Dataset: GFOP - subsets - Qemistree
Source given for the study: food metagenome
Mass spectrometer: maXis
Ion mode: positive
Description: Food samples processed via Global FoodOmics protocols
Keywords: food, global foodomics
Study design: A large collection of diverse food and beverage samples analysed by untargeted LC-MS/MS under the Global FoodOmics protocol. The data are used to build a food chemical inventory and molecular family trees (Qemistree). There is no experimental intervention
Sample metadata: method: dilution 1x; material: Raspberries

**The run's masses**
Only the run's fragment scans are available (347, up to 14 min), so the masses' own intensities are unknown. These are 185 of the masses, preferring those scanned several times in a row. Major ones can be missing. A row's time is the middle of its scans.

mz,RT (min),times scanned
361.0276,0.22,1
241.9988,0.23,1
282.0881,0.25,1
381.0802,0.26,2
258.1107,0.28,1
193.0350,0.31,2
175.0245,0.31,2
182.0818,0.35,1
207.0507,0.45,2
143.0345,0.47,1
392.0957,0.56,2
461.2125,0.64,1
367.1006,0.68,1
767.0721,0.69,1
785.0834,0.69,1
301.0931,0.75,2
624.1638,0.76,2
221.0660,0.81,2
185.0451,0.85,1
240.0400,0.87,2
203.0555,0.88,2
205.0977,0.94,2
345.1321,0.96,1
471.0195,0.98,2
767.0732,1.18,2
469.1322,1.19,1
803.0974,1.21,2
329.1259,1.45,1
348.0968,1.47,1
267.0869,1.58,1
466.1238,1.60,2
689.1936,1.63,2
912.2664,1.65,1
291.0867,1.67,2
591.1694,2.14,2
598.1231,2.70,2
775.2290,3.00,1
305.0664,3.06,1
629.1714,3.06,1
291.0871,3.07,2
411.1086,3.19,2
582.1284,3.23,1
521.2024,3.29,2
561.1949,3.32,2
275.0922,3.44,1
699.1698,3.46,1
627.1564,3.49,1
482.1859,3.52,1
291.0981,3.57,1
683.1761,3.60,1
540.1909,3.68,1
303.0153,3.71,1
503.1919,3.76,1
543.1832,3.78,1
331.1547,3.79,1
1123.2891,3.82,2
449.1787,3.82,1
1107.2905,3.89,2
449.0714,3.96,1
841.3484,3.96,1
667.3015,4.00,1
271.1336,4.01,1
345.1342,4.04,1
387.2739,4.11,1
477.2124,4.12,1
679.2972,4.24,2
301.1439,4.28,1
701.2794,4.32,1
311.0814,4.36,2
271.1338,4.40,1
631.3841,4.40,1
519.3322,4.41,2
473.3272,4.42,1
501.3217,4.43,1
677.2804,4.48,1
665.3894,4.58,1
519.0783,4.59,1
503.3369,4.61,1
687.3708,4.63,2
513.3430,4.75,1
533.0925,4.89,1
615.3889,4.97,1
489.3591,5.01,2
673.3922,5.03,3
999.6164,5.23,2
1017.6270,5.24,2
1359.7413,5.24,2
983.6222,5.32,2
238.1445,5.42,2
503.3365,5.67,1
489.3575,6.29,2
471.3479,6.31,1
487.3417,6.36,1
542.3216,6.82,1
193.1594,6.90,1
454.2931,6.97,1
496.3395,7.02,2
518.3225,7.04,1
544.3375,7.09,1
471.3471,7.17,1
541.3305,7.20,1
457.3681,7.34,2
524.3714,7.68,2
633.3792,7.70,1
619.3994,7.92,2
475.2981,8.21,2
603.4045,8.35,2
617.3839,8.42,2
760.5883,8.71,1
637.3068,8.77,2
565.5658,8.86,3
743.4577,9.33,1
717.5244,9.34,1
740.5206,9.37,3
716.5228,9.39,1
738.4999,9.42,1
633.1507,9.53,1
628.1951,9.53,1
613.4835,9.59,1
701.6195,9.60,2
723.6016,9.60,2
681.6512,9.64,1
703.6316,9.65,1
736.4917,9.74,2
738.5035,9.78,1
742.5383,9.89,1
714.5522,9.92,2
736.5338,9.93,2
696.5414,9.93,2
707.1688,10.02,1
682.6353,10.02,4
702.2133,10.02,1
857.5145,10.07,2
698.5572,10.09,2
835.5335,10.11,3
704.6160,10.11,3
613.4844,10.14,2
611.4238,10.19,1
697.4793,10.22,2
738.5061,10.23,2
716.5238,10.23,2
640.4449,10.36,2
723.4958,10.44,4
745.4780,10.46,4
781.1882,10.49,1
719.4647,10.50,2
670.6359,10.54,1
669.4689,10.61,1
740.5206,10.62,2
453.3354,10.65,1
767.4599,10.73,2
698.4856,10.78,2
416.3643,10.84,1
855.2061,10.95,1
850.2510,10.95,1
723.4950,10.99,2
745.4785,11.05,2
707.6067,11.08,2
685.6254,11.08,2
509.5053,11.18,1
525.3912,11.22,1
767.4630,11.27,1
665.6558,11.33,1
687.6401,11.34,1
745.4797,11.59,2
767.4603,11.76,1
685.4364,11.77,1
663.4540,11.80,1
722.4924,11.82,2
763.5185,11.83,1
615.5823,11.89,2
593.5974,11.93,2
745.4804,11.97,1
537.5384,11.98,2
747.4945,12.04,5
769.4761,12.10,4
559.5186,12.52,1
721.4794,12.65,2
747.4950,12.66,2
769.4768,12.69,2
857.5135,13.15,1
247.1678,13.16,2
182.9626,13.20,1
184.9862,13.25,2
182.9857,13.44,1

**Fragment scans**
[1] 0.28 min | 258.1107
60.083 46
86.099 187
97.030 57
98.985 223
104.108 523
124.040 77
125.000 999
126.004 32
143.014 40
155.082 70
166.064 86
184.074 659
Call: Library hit: Glycero-3-phosphocholine; C8H20NO6P; [M+H]+; C[N+](C)(C)CCOP(=O)([O-])OCC(O)CO. Could also be LPE O-3:0 (CCCOCC(O)COP(=O)(O)OCCN). (Lipids and lipid-like molecules > Glycerophospholipids).
Peak assignments:
98.985 = H4O4P+
104.108 = C5H14NO+
125.000 = C2H6O4P+
184.074 = C5H15NO4P+ (loss of C3H6O2)

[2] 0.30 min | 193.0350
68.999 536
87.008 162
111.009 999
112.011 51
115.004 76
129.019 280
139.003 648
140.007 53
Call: C6H8O7, seen as [M+H]+. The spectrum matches Citric acid, O=C(O)CC(O)(CC(=O)O)C(=O)O (MSI level 2). Class: Organic acids and derivatives > Carboxylic acids and derivatives.
Peak assignments:
87.008 = C3H3O3+
111.009 = C5H3O3+
115.004 = C4H3O4+ (loss of C2H6O3)
129.019 = C5H5O4+ (loss of CH2O2 + H2O)

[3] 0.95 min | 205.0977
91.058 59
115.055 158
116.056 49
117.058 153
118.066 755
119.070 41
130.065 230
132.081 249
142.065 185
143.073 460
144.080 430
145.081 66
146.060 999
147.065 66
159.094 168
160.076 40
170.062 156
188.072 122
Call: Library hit: Tryptophan; C11H12N2O2; [M+H]+; NC(Cc1c[nH]c2ccccc12)C(=O)O. A positional isomer or stereoisomer could give the same spectrum. Belongs to Organoheterocyclic compounds / Indoles and derivatives.
Peak assignments:
115.055 = C9H7+ (loss of C2H6N2O2)
117.058 = C8H7N+•
118.066 = C8H8N+ (*c1c[nH]c2ccccc12)
130.065 = C9H8N+ indolylmethyl (quinolinium)
132.081 = C9H10N+ (*Cc1c[nH]c2ccccc12)
142.065 = C10H8N+ (loss of CH5NO2)
143.073 = C10H9N+•
146.060 = C9H8NO+ (loss of C2H5NO)
188.072 = C11H10NO2+ (loss of NH3)

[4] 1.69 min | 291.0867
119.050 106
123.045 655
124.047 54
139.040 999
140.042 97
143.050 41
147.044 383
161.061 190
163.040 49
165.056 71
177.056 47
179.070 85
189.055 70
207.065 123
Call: Putatively epicatechin (C15H14O6, [M+H]+): Oc1cc(O)c2c(c1)OC(c1ccc(O)c(O)c1)C(O)C2 Ambiguous: 3`,4,4`,5,7-Pentahydroxyflavan (Oc1cc(O)c2c(c1)OC(c1ccc(O)c(O)c1)CC2O) fits too. (Phenylpropanoids and polyketides / Flavonoids).
Peak assignments:
119.050 = C8H7O+
123.045 = C7H7O2+
139.040 = C7H7O3+
143.050 = C10H7O+
147.044 = C9H7O2+
161.061 = C10H9O2+
163.040 = C9H7O3+
165.056 = C9H9O3+
177.056 = C10H9O3+
179.070 = C10H11O3+
189.055 = C11H9O3+

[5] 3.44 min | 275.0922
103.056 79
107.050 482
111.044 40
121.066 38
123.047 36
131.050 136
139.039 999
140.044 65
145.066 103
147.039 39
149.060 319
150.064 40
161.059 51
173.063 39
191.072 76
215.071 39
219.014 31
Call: [M+H]+ of Afzelechin (C15H14O5); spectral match. C1c2c(O)cc(O)cc2OC(c2ccc(O)cc2)C1O Stereochemistry is not determined. Class: Phenylpropanoids and polyketides / Flavonoids.
Peak assignments:
107.050 = C7H7O+ hydroxybenzyl
111.044 = C6H7O2+
121.066 = C8H9O+
139.039 = C7H7O3+
145.066 = C10H9O+
149.060 = C9H9O2+
191.072 = C11H11O3+ (loss of C4H4O2)

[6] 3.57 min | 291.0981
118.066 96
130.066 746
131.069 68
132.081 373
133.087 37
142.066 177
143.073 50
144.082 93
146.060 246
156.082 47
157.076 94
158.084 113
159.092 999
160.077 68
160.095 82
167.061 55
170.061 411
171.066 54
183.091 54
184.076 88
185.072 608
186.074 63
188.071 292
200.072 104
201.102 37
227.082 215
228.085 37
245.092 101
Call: [M+H]+ of C14H14N2O5; best candidate, uncertain: Malonyltryptophan, O=C(O)CC(=O)NC(Cc1c[nH]c2ccccc12)C(=O)O. (p = 0.66). Class: Carboxylic acids and derivatives.
Ranked candidates for C14H14N2O5 [M+H]+:
66% Malonyltryptophan, O=C(O)CC(=O)NC(Cc1c[nH]c2ccccc12)C(=O)O
34% other
Peak assignments:
118.066 = C8H8N+
130.066 = C9H8N+
132.081 = C9H10N+
142.066 = C10H8N+
144.082 = C10H10N+
146.060 = C9H8NO+
156.082 = C11H10N+
157.076 = C10H9N2+
158.084 = C10H10N2+•
159.092 = C10H11N2+
160.077 = C10H10NO+
167.061 = C11H7N2+
170.061 = C11H8NO+
184.076 = C12H10NO+
185.072 = C11H9N2O+
188.071 = C11H10NO2+
200.072 = C12H10NO2+ (loss of C2H5NO3)
227.082 = C13H11N2O2+ (loss of CH2O2 + H2O)
245.092 = C13H13N2O3+ (loss of CH2O2)

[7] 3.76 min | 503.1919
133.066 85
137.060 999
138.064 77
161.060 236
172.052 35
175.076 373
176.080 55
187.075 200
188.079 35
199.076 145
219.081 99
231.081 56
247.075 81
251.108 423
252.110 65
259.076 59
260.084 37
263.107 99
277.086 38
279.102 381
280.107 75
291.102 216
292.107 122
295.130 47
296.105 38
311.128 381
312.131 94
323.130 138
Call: C26H32O11, seen as [M+H-H2O]+. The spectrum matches Dehydrodiconiferyl alcohol 4-O-beta-D-glucopyranoside, C1(CO)OC(Oc2ccc(C3Oc4c(OC)cc(C=CCO)cc4C3CO)cc2OC)C(O)C(O)C1O (MSI level 2). Stereochemistry is not determined. Belongs to Phenylpropanoids and polyketides > 2-arylbenzofuran flavonoids.
Peak assignments:
133.066 = C9H9O+
137.060 = C8H9O2+
161.060 = C10H9O2+
175.076 = C11H11O2+
187.075 = C12H11O2+
199.076 = C13H11O2+
219.081 = C16H11O+
231.081 = C17H11O+
247.075 = C17H11O2+
251.108 = C17H15O2+
259.076 = C18H11O2+
263.107 = C18H15O2+
277.086 = C18H13O3+
279.102 = C18H15O3+
291.102 = C19H15O3+
311.128 = C19H19O4+
323.130 = C20H19O4+

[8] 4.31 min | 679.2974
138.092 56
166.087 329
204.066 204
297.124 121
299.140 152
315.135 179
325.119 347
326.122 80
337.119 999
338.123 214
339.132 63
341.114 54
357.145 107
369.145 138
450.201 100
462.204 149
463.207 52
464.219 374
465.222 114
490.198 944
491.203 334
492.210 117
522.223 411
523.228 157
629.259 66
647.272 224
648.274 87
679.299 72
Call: [M+H]+ of C35H42N4O10; best candidate, uncertain: Hv-NCC-1, COC(=O)C1C(=O)c2c([nH]c(Cc3[nH]c(C=O)c(C)c3CCO)c2C)C1c1[nH]c(CC2NC(=O)C(C(O)CO)=C2C)c(C)c1CCC(=O)O. (p = 0.69). Class: Tetrapyrroles and derivatives.
Ranked candidates for C35H42N4O10 [M+H]+:
69% Hv-NCC-1, COC(=O)C1C(=O)c2c([nH]c(Cc3[nH]c(C=O)c(C)c3CCO)c2C)C1c1[nH]c(CC2NC(=O)C(C(O)CO)=C2C)c(C)c1CCC(=O)O
31% other
Peak assignments:
138.092 = C8H12NO+
166.087 = C9H12NO2+
204.066 = C11H10NO3+
297.124 = C17H17N2O3+
299.140 = C17H19N2O3+
315.135 = C17H19N2O4+
325.119 = C18H17N2O4+
337.119 = C19H17N2O4+
339.132 = C14H19N4O6+
341.114 = C18H17N2O5+
357.145 = C19H21N2O5+
369.145 = C20H21N2O5+
462.204 = C26H28N3O5+
464.219 = C26H30N3O5+
490.198 = C27H28N3O6+
492.210 = C24H32N2O9+•
647.272 = C34H39N4O9+ (loss of CH4O)
679.299 = C35H43N4O10+ (precursor)

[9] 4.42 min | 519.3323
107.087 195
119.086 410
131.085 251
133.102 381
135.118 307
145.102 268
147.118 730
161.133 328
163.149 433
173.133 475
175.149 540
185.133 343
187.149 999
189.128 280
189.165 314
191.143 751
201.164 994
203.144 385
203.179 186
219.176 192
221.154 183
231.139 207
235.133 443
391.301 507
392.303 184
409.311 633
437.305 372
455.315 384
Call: Likely CC1(C)CCC2(C(=O)O)CCC3(C)C(=CCC4C5(C)CC(O)C(O)C(C)(C(=O)O)C5CCC43C)C2C1O or a close isomer (C30H46O7, [M+H]+). (p = 0.71). Class: Prenol lipids.
Peak assignments:
107.087 = C8H11+
119.086 = C9H11+
131.085 = C10H11+
133.102 = C10H13+
135.118 = C10H15+
145.102 = C11H13+
147.118 = C11H15+
161.133 = C12H17+
163.149 = C12H19+
173.133 = C13H17+
175.149 = C13H19+
185.133 = C14H17+
187.149 = C14H19+
189.128 = C13H17O+
189.165 = C14H21+
191.143 = C13H19O+
201.164 = C15H21+
203.144 = C14H19O+
203.179 = C15H23+
219.176 = C15H23O+
221.154 = C14H21O2+
231.139 = C15H19O2+
235.133 = C14H19O3+
391.301 = C28H39O+
409.311 = C28H41O2+
437.305 = C29H41O3+
455.315 = C29H43O4+ (loss of CH2O2 + H2O)

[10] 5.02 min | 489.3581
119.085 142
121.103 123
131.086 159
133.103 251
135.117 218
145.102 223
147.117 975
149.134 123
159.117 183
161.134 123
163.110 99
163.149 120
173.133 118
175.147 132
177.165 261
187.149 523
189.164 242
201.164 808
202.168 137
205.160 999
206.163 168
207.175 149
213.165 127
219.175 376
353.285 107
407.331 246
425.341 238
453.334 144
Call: [M+H]+ of euscaphic acid (C30H48O5); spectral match. CC1CCC2(C(=O)O)CCC3(C)C(=CCC4C5(C)CC(O)C(O)C(C)(C)C5CCC43C)C2C1(C)O Alternative with the same formula: arjunic acid (CC1(C)CCC2(C(=O)O)CCC3(C)C(=CCC4C5(C)CC(O)C(O)C(C)(C)C5CCC43C)C2C1O). Compound class: Lipids and lipid-like molecules / Prenol lipids.
Peak assignments:
119.085 = C9H11+
131.086 = C10H11+
135.117 = C10H15+
145.102 = C11H13+
147.117 = C11H15+
159.117 = C12H15+
161.134 = C12H17+
173.133 = C13H17+
177.165 = C13H21+
187.149 = C14H19+
189.164 = C14H21+
201.164 = C15H21+
205.160 = C14H21O+
207.175 = C14H23O+
213.165 = C16H21+
219.175 = C15H23O+
407.331 = C29H43O+
425.341 = C29H45O2+ (loss of CH2O2 + H2O)

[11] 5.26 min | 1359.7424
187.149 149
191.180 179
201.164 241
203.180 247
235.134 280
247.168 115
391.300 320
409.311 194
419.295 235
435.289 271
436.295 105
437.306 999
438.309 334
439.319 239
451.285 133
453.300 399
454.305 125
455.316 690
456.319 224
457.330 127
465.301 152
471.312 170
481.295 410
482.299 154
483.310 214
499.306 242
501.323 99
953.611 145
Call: Likely Coreanoside F1, CC1CCC2(C(=O)OC3OC(CO)C(O)C(O)C3O)CCC3(C)C(=CCC4C5(C)CC(O)C(O)C(C)(C(=O)OC6C(O)CC7(C)C(CCC8(C)C7CC=C7C9C(C(=O)OC%10OC(CO)C(O)C(O)C%10O)(CCC(C)C9(C)O)CCC78C)C6(CO)C(=O)O)C5CCC43C)C2C1(C)O or a close isomer (C72H110O24, [M+H]+). (p = 0.86).
Ranked candidates for C72H110O24 [M+H]+:
27% Coreanoside F1, CC1CCC2(C(=O)OC3OC(CO)C(O)C(O)C3O)CCC3(C)C(=CCC4C5(C)CC(O)C(O)C(C)(C(=O)OC6C(O)CC7(C)C(CCC8(C)C7CC=C7C9C(C(=O)OC%10OC(CO)C(O)C(O)C%10O)(CCC(C)C9(C)O)CCC78C)C6(CO)C(=O)O)C5CCC43C)C2C1(C)O
7% CC1(C)CCC2(C(=O)OC3OC(CO)C(O)C(O)C3O)CCC3(C)C(=CCC4C5(C)CC(O)C(O)C(C)(C(=O)OC6C(O)CC7(C)C(CCC8(C)C7CC=C7C9C(O)C(C)(C)CCC9(C(=O)OC9OC(CO)C(O)C(O)C9O)CCC78C)C6(CO)C(=O)O)C5CCC43C)C2C1O
66% other
Peak assignments:
187.149 = C14H19+
191.180 = C14H23+
201.164 = C15H21+
203.180 = C15H23+
235.134 = C14H19O3+
391.300 = C28H39O+
409.311 = C28H41O2+
419.295 = C29H39O2+
435.289 = C29H39O3+
437.306 = C29H41O3+
451.285 = C29H39O4+
453.300 = C29H41O4+
455.316 = C29H43O4+
465.301 = C30H41O4+
471.312 = C29H43O5+
481.295 = C30H41O5+
483.310 = C30H43O5+
499.306 = C30H43O6+
501.323 = C30H45O6+
953.611 = C48H89O18+

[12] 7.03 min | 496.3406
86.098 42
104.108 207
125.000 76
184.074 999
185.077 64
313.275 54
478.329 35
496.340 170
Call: LPC 16:0, C24H50NO7P, [M+H]+; lysophosphatidylcholine by its class-specific fragments. Branching and the place of the chain on the backbone are not determined.
Peak assignments:
86.098 = C5H12N+
104.108 = C5H14NO+
125.000 = C2H6O4P+
184.074 = C5H15NO4P+
313.275 = C19H37O3+
496.340 = C24H51NO7P+ (precursor)

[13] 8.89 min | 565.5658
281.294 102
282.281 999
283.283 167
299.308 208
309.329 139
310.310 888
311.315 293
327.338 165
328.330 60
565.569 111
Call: Tentatively N-[2-(hexadecanoylamino)ethyl]octadecanamide, CCCCCCCCCCCCCCCCCC(=O)NCCNC(=O)CCCCCCCCCCCCCCC or a related isomer (C36H72N2O2, [M+H]+). (p = 0.52). Class: Fatty Acyls.
Ranked candidates for C36H72N2O2 [M+H]+:
43% N-[2-(hexadecanoylamino)ethyl]octadecanamide, CCCCCCCCCCCCCCCCCC(=O)NCCNC(=O)CCCCCCCCCCCCCCC
57% other
Peak assignments:
282.281 = C18H36NO+
299.308 = C18H39N2O+
309.329 = C20H41N2+
310.310 = C20H40NO+
327.338 = C20H43N2O+
565.569 = C36H73N2O2+ (precursor)

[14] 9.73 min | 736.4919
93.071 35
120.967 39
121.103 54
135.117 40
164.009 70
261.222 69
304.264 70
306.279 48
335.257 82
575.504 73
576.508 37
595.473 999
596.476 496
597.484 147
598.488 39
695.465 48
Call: [M+H]+ of PE 36:6, C41H70NO8P (rule-based lipid annotation). Only the total of carbons and double bonds is known.
Peak assignments:
121.103 = C9H13+
135.117 = C10H15+
261.222 = C18H29O+
304.264 = C20H34NO+
306.279 = C20H36NO+
575.504 = C37H67O4+
695.465 = C39H68O8P+ (loss of C2H3N)

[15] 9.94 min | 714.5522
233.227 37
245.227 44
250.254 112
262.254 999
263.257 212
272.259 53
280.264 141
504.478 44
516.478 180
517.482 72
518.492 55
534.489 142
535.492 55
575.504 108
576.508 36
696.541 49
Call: Tentatively the lipid HexCer 34:2;O3 (C40H75NO9, [M+H]+). (p = 0.53).
Peak assignments:
245.227 = C18H29+
250.254 = C17H32N+
262.254 = C18H32N+
272.259 = C16H34NO2+
280.264 = C18H34NO+
504.478 = C33H62NO2+
516.478 = C34H62NO2+
534.489 = C34H64NO3+
575.504 = C37H67O4+
696.541 = C40H74NO8+ (loss of H2O)

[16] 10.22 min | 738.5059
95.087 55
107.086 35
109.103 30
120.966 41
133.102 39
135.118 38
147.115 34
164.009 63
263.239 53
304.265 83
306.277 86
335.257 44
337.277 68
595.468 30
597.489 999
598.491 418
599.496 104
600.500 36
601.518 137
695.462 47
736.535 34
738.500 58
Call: [M+H]+ of PE 36:5, C41H72NO8P (rule-based lipid annotation). Only the total of carbons and double bonds is known.
Peak assignments:
263.239 = C18H31O+
304.265 = C20H34NO+
337.277 = C21H37O3+
597.489 = C39H65O4+

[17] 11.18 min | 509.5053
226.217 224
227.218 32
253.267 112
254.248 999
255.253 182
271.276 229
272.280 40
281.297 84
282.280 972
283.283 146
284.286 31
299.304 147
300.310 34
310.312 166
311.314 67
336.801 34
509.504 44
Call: Tentatively N-[2-(tetradecanoylamino)ethyl]hexadecanamide, CCCCCCCCCCCCCCCC(=O)NCCNC(=O)CCCCCCCCCCCCC or a related isomer (C32H64N2O2, [M+H]+). (p = 0.50). Class: Fatty Acyls.
Peak assignments:
226.217 = C14H28NO+
254.248 = C16H32NO+
271.276 = C16H35N2O+
281.297 = C18H37N2+
282.280 = C18H36NO+
310.312 = C20H40NO+
509.504 = C32H65N2O2+ (precursor)

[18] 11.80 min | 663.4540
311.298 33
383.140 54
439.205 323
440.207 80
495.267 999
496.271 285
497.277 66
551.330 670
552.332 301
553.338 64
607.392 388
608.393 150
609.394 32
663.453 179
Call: [M+H]+ of Tris(2,4-di-tert-butylphenyl)phosphate (C42H63O4P); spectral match. CC(C)(C)c1ccc(OP(=O)(Oc2ccc(C(C)(C)C)cc2C(C)(C)C)Oc2ccc(C(C)(C)C)cc2C(C)(C)C)c(C(C)(C)C)c1. Belongs to Organic acids and derivatives > Organic phosphoric acids and derivatives.
Peak assignments:
383.140 = C22H24O4P+
439.205 = C26H32O4P+
495.267 = C30H40O4P+
551.330 = C34H48O4P+
607.392 = C38H56O4P+ (loss of C4H8)
663.453 = C42H64O4P+ (precursor)

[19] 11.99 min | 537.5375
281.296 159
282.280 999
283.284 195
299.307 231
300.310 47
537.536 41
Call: Tentatively N-[2-(hexadecanoylamino)ethyl]hexadecanamide, CCCCCCCCCCCCCCCC(=O)NCCNC(=O)CCCCCCCCCCCCCCC or a related isomer (C34H68N2O2, [M+H]+). (p = 0.68). Class: Fatty Acyls.
Peak assignments:
281.296 = C18H37N2+
282.280 = C18H36NO+
299.307 = C18H39N2O+
537.536 = C34H69N2O2+ (precursor)

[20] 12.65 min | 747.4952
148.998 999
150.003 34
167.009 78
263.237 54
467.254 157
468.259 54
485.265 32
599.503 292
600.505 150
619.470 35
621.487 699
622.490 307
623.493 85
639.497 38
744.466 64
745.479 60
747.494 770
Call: Tentatively CCCCCC=CCC=CCCCCCCCC(=O)OCC(COP(=O)(O)OCC)OC(=O)CCCCCCCC=CCC=CCCCCC or a related isomer (C41H73O8P, [M+Na]+). (p = 0.52). Class: Glycerophospholipids.
Peak assignments:
148.998 = C2H7NaO4P+
167.009 = C2H9NaO5P+
467.254 = C23H41NaO6P+
747.494 = C41H73NaO8P+ (precursor)

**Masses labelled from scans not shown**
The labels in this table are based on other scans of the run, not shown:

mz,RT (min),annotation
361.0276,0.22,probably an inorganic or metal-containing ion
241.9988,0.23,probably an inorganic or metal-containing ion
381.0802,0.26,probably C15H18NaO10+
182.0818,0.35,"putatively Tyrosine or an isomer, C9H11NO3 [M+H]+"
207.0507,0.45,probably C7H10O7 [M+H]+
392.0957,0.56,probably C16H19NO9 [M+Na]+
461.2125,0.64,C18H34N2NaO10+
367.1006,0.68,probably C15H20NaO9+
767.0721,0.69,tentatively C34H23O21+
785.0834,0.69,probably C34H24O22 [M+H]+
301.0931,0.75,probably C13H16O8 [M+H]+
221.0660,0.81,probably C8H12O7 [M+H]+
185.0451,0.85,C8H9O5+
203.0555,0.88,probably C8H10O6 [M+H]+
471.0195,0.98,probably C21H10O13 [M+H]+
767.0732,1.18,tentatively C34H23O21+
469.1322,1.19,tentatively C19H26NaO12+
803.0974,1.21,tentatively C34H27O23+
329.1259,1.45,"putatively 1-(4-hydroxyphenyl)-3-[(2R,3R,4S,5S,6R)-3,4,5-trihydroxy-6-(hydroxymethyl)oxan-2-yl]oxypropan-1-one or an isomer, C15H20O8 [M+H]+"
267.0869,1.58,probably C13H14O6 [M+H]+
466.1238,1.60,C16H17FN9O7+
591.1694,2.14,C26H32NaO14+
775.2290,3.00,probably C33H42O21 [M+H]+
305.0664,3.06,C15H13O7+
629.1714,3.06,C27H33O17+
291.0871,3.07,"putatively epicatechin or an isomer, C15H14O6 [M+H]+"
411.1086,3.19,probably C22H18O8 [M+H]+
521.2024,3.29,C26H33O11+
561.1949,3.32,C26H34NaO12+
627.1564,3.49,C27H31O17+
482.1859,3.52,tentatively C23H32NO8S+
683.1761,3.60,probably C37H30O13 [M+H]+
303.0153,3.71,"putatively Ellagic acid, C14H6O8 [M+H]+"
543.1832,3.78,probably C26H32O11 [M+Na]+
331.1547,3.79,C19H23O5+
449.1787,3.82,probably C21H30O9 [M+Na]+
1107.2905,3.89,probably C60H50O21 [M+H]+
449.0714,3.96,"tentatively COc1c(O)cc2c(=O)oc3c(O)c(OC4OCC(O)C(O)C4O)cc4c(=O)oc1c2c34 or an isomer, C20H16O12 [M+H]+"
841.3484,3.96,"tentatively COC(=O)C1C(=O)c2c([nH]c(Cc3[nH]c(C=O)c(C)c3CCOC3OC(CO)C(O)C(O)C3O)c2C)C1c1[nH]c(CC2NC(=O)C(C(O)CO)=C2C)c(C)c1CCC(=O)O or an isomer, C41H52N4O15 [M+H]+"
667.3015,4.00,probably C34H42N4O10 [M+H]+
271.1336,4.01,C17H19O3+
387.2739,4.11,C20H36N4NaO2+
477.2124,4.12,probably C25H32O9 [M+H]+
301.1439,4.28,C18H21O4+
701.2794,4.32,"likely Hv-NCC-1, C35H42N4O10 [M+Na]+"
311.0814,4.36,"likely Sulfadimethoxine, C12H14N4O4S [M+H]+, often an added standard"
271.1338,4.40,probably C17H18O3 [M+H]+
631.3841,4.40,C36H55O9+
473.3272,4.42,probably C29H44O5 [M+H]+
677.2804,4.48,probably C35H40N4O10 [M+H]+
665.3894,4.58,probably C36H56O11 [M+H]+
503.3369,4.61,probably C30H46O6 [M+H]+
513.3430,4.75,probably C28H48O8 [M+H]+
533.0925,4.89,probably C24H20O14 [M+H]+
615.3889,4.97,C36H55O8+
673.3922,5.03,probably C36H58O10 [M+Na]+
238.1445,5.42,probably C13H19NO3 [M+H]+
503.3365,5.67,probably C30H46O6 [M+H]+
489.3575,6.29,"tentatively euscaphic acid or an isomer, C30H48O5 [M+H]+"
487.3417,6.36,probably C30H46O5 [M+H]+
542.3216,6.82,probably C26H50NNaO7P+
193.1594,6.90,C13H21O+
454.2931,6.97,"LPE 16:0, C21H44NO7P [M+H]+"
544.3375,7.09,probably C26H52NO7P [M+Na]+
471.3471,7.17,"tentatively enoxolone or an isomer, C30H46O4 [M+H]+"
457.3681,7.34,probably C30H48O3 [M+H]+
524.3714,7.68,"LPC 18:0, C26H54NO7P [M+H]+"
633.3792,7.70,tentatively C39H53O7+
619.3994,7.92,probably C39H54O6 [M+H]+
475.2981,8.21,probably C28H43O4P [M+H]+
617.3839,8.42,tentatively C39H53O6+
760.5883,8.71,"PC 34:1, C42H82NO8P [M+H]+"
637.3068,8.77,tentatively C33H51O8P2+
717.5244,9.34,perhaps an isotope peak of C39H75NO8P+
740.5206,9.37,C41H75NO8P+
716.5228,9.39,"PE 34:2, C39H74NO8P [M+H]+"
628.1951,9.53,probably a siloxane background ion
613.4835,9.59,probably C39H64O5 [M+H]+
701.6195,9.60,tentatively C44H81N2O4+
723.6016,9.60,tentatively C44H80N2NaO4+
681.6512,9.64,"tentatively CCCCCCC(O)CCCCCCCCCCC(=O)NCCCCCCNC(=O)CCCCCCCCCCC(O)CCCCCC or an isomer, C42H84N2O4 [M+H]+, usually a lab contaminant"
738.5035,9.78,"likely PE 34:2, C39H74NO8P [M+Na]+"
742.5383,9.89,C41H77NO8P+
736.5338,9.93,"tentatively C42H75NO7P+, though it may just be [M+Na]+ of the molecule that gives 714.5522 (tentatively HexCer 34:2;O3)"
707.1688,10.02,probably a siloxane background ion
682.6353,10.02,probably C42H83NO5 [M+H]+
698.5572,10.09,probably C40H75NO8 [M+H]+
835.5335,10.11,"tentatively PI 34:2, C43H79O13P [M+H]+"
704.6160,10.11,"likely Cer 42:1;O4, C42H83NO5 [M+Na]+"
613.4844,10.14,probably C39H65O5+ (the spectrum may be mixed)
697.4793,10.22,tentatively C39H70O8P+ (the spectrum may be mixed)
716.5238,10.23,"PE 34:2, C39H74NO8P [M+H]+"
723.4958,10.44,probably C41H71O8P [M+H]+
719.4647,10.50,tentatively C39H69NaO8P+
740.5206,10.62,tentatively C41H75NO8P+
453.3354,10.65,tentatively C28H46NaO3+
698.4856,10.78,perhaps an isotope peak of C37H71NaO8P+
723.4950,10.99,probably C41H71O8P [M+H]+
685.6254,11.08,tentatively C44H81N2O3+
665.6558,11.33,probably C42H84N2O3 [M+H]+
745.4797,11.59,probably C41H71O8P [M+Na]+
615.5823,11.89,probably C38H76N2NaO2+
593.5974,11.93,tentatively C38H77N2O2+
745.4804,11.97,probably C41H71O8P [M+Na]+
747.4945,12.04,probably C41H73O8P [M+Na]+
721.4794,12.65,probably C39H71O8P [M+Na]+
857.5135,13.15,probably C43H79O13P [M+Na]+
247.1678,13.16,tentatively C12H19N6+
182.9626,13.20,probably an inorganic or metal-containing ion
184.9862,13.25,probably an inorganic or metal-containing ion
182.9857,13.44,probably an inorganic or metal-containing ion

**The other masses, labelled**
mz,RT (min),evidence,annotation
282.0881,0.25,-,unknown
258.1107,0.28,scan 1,"putatively Glycero-3-phosphocholine or an isomer, C8H20NO6P [M+H]+"
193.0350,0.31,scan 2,"putatively Citric acid, C6H8O7 [M+H]+"
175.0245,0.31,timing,probably [M+H-H2O]+ of the molecule that gives 193.0350 (putatively Citric acid)
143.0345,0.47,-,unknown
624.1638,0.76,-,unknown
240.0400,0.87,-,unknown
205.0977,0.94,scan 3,"putatively Tryptophan, C11H12N2O2 [M+H]+"
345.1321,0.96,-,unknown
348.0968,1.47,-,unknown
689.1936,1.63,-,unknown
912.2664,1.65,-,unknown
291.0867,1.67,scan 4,"putatively epicatechin or an isomer, C15H14O6 [M+H]+"
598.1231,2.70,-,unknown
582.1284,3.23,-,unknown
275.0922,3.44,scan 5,"putatively Afzelechin, C15H14O5 [M+H]+"
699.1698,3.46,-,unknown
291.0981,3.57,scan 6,"tentatively Malonyltryptophan, C14H14N2O5 [M+H]+"
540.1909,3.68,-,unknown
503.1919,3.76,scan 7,"putatively Dehydrodiconiferyl alcohol 4-O-beta-D-glucopyranoside or an isomer, C26H32O11 [M+H-H2O]+"
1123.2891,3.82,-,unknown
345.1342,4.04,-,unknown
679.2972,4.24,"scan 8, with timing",probably [M+H]+ of the molecule that gives 701.2794 (likely Hv-NCC-1)
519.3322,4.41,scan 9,"likely CC1(C)CCC2(C(=O)O)CCC3(C)C(=CCC4C5(C)CC(O)C(O)C(C)(C(=O)O)C5CCC43C)C2C1O or an isomer, C30H46O7 [M+H]+"
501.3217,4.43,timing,probably [M+H-H2O]+ of the molecule that gives 519.3322 (C30H46O7)
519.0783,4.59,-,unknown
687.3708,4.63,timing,probably [M+Na]+ of the molecule that gives 665.3894 (C36H56O11)
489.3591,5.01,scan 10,"putatively euscaphic acid or an isomer, C30H48O5 [M+H]+"
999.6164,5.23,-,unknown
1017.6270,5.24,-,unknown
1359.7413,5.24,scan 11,"likely Coreanoside F1 or an isomer, C72H110O24 [M+H]+"
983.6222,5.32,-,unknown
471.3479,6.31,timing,probably [M+H-H2O]+ of the molecule that gives 489.3575 (tentatively euscaphic acid or an isomer)
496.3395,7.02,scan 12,"LPC 16:0, C24H50NO7P [M+H]+"
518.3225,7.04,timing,probably [M+Na]+ of the molecule that gives 496.3395 (LPC 16:0)
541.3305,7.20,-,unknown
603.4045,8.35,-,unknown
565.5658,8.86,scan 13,"tentatively N-[2-(hexadecanoylamino)ethyl]octadecanamide or an isomer, C36H72N2O2 [M+H]+, usually a lab contaminant"
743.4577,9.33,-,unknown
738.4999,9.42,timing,probably [M+Na]+ of the molecule that gives 716.5228 (PE 34:2)
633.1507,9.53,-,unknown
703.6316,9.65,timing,"probably [M+Na]+ of the molecule that gives 681.6512 (C42H84N2O4), usually a lab contaminant"
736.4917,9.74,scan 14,"PE 36:6, C41H70NO8P [M+H]+"
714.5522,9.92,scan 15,"tentatively HexCer 34:2;O3, C40H75NO9 [M+H]+"
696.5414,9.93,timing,probably [M+H-H2O]+ of the molecule that gives 714.5522 (tentatively HexCer 34:2;O3)
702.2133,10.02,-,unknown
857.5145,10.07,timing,probably [M+Na]+ of the molecule that gives 835.5335 (tentatively PI 34:2)
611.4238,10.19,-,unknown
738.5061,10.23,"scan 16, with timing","PE 36:5, C41H72NO8P [M+H]+, though it may just be [M+Na]+ of the molecule that gives 716.5238 (PE 34:2)"
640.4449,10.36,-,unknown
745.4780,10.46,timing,probably [M+Na]+ of the molecule that gives 723.4958 (C41H71O8P)
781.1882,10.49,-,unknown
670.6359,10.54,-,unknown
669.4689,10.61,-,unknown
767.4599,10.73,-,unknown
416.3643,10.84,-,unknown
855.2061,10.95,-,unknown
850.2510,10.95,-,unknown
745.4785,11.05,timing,probably [M+Na]+ of the molecule that gives 723.4950 (C41H71O8P)
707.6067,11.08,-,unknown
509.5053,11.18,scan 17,"tentatively N-[2-(tetradecanoylamino)ethyl]hexadecanamide or an isomer, C32H64N2O2 [M+H]+, usually a lab contaminant"
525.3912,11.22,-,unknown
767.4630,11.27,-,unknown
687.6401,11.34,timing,probably [M+Na]+ of the molecule that gives 665.6558 (C42H84N2O3)
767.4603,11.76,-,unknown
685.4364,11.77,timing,"probably [M+Na]+ of the molecule that gives 663.4540 (putatively Tris(2,4-di-tert-butylphenyl)phosphate), usually a lab contaminant"
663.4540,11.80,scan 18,"putatively Tris(2,4-di-tert-butylphenyl)phosphate, C42H63O4P [M+H]+, usually a lab contaminant"
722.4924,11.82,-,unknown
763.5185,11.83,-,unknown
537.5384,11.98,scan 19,"tentatively N-[2-(hexadecanoylamino)ethyl]hexadecanamide or an isomer, C34H68N2O2 [M+H]+, usually a lab contaminant"
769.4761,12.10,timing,probably [M+2Na-H]+ of the molecule that gives 747.4945 (C41H73O8P)
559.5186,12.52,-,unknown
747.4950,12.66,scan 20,"tentatively CCCCCC=CCC=CCCCCCCCC(=O)OCC(COP(=O)(O)OCC)OC(=O)CCCCCCCC=CCC=CCCCCC or an isomer, C41H73O8P [M+Na]+"
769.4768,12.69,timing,probably [M+2Na-H]+ of the molecule that gives 747.4950 (C41H73O8P)

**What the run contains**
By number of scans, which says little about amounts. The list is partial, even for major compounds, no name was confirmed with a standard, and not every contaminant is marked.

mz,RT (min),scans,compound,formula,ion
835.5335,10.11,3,tentatively PI 34:2,C43H79O13P,[M+H]+
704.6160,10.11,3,likely Cer 42:1;O4,C42H83NO5,[M+Na]+
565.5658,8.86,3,"tentatively N-[2-(hexadecanoylamino)ethyl]octadecanamide or an isomer, usually a lab contaminant",C36H72N2O2,[M+H]+
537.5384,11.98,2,"tentatively N-[2-(hexadecanoylamino)ethyl]hexadecanamide or an isomer, usually a lab contaminant",C34H68N2O2,[M+H]+
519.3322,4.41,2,likely CC1(C)CCC2(C(=O)O)CCC3(C)C(=CCC4C5(C)CC(O)C(O)C(C)(C(=O)O)C5CCC43C)C2C1O or an isomer,C30H46O7,[M+H]+
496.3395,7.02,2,LPC 16:0,C24H50NO7P,[M+H]+
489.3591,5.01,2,putatively euscaphic acid or an isomer,C30H48O5,[M+H]+
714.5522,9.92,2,tentatively HexCer 34:2;O3,C40H75NO9,[M+H]+
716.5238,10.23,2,PE 34:2,C39H74NO8P,[M+H]+
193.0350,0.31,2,putatively Citric acid,C6H8O7,[M+H]+
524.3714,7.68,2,LPC 18:0,C26H54NO7P,[M+H]+
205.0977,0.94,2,putatively Tryptophan,C11H12N2O2,[M+H]+
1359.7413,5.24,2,likely Coreanoside F1 or an isomer,C72H110O24,[M+H]+
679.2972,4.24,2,likely Hv-NCC-1,C35H42N4O10,probably [M+H]+
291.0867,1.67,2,putatively epicatechin or an isomer,C15H14O6,[M+H]+
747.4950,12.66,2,tentatively CCCCCC=CCC=CCCCCCCCC(=O)OCC(COP(=O)(O)OCC)OC(=O)CCCCCCCC=CCC=CCCCCC or an isomer,C41H73O8P,[M+Na]+
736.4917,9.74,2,PE 36:6,C41H70NO8P,[M+H]+
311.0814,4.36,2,"likely Sulfadimethoxine, often an added standard",C12H14N4O4S,[M+H]+
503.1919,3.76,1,putatively Dehydrodiconiferyl alcohol 4-O-beta-D-glucopyranoside or an isomer,C26H32O11,[M+H-H2O]+
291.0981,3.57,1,tentatively Malonyltryptophan,C14H14N2O5,[M+H]+
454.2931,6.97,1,LPE 16:0,C21H44NO7P,[M+H]+
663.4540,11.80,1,"putatively Tris(2,4-di-tert-butylphenyl)phosphate, usually a lab contaminant",C42H63O4P,[M+H]+
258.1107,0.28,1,putatively Glycero-3-phosphocholine or an isomer,C8H20NO6P,[M+H]+
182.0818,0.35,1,putatively Tyrosine or an isomer,C9H11NO3,[M+H]+
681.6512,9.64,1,"tentatively CCCCCCC(O)CCCCCCCCCCC(=O)NCCCCCCNC(=O)CCCCCCCCCCC(O)CCCCCC or an isomer, usually a lab contaminant",C42H84N2O4,[M+H]+
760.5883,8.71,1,PC 34:1,C42H82NO8P,[M+H]+
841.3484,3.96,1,tentatively COC(=O)C1C(=O)c2c([nH]c(Cc3[nH]c(C=O)c(C)c3CCOC3OC(CO)C(O)C(O)C3O)c2C)C1c1[nH]c(CC2NC(=O)C(C(O)CO)=C2C)c(C)c1CCC(=O)O or an isomer,C41H52N4O15,[M+H]+
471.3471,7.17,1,tentatively enoxolone or an isomer,C30H46O4,[M+H]+
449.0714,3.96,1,tentatively COc1c(O)cc2c(=O)oc3c(O)c(OC4OCC(O)C(O)C4O)cc4c(=O)oc1c2c34 or an isomer,C20H16O12,[M+H]+
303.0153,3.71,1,putatively Ellagic acid,C14H6O8,[M+H]+
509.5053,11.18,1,"tentatively N-[2-(tetradecanoylamino)ethyl]hexadecanamide or an isomer, usually a lab contaminant",C32H64N2O2,[M+H]+
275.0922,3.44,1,putatively Afzelechin,C15H14O5,[M+H]+
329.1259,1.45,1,"putatively 1-(4-hydroxyphenyl)-3-[(2R,3R,4S,5S,6R)-3,4,5-trihydroxy-6-(hydroxymethyl)oxan-2-yl]oxypropan-1-one or an isomer",C15H20O8,[M+H]+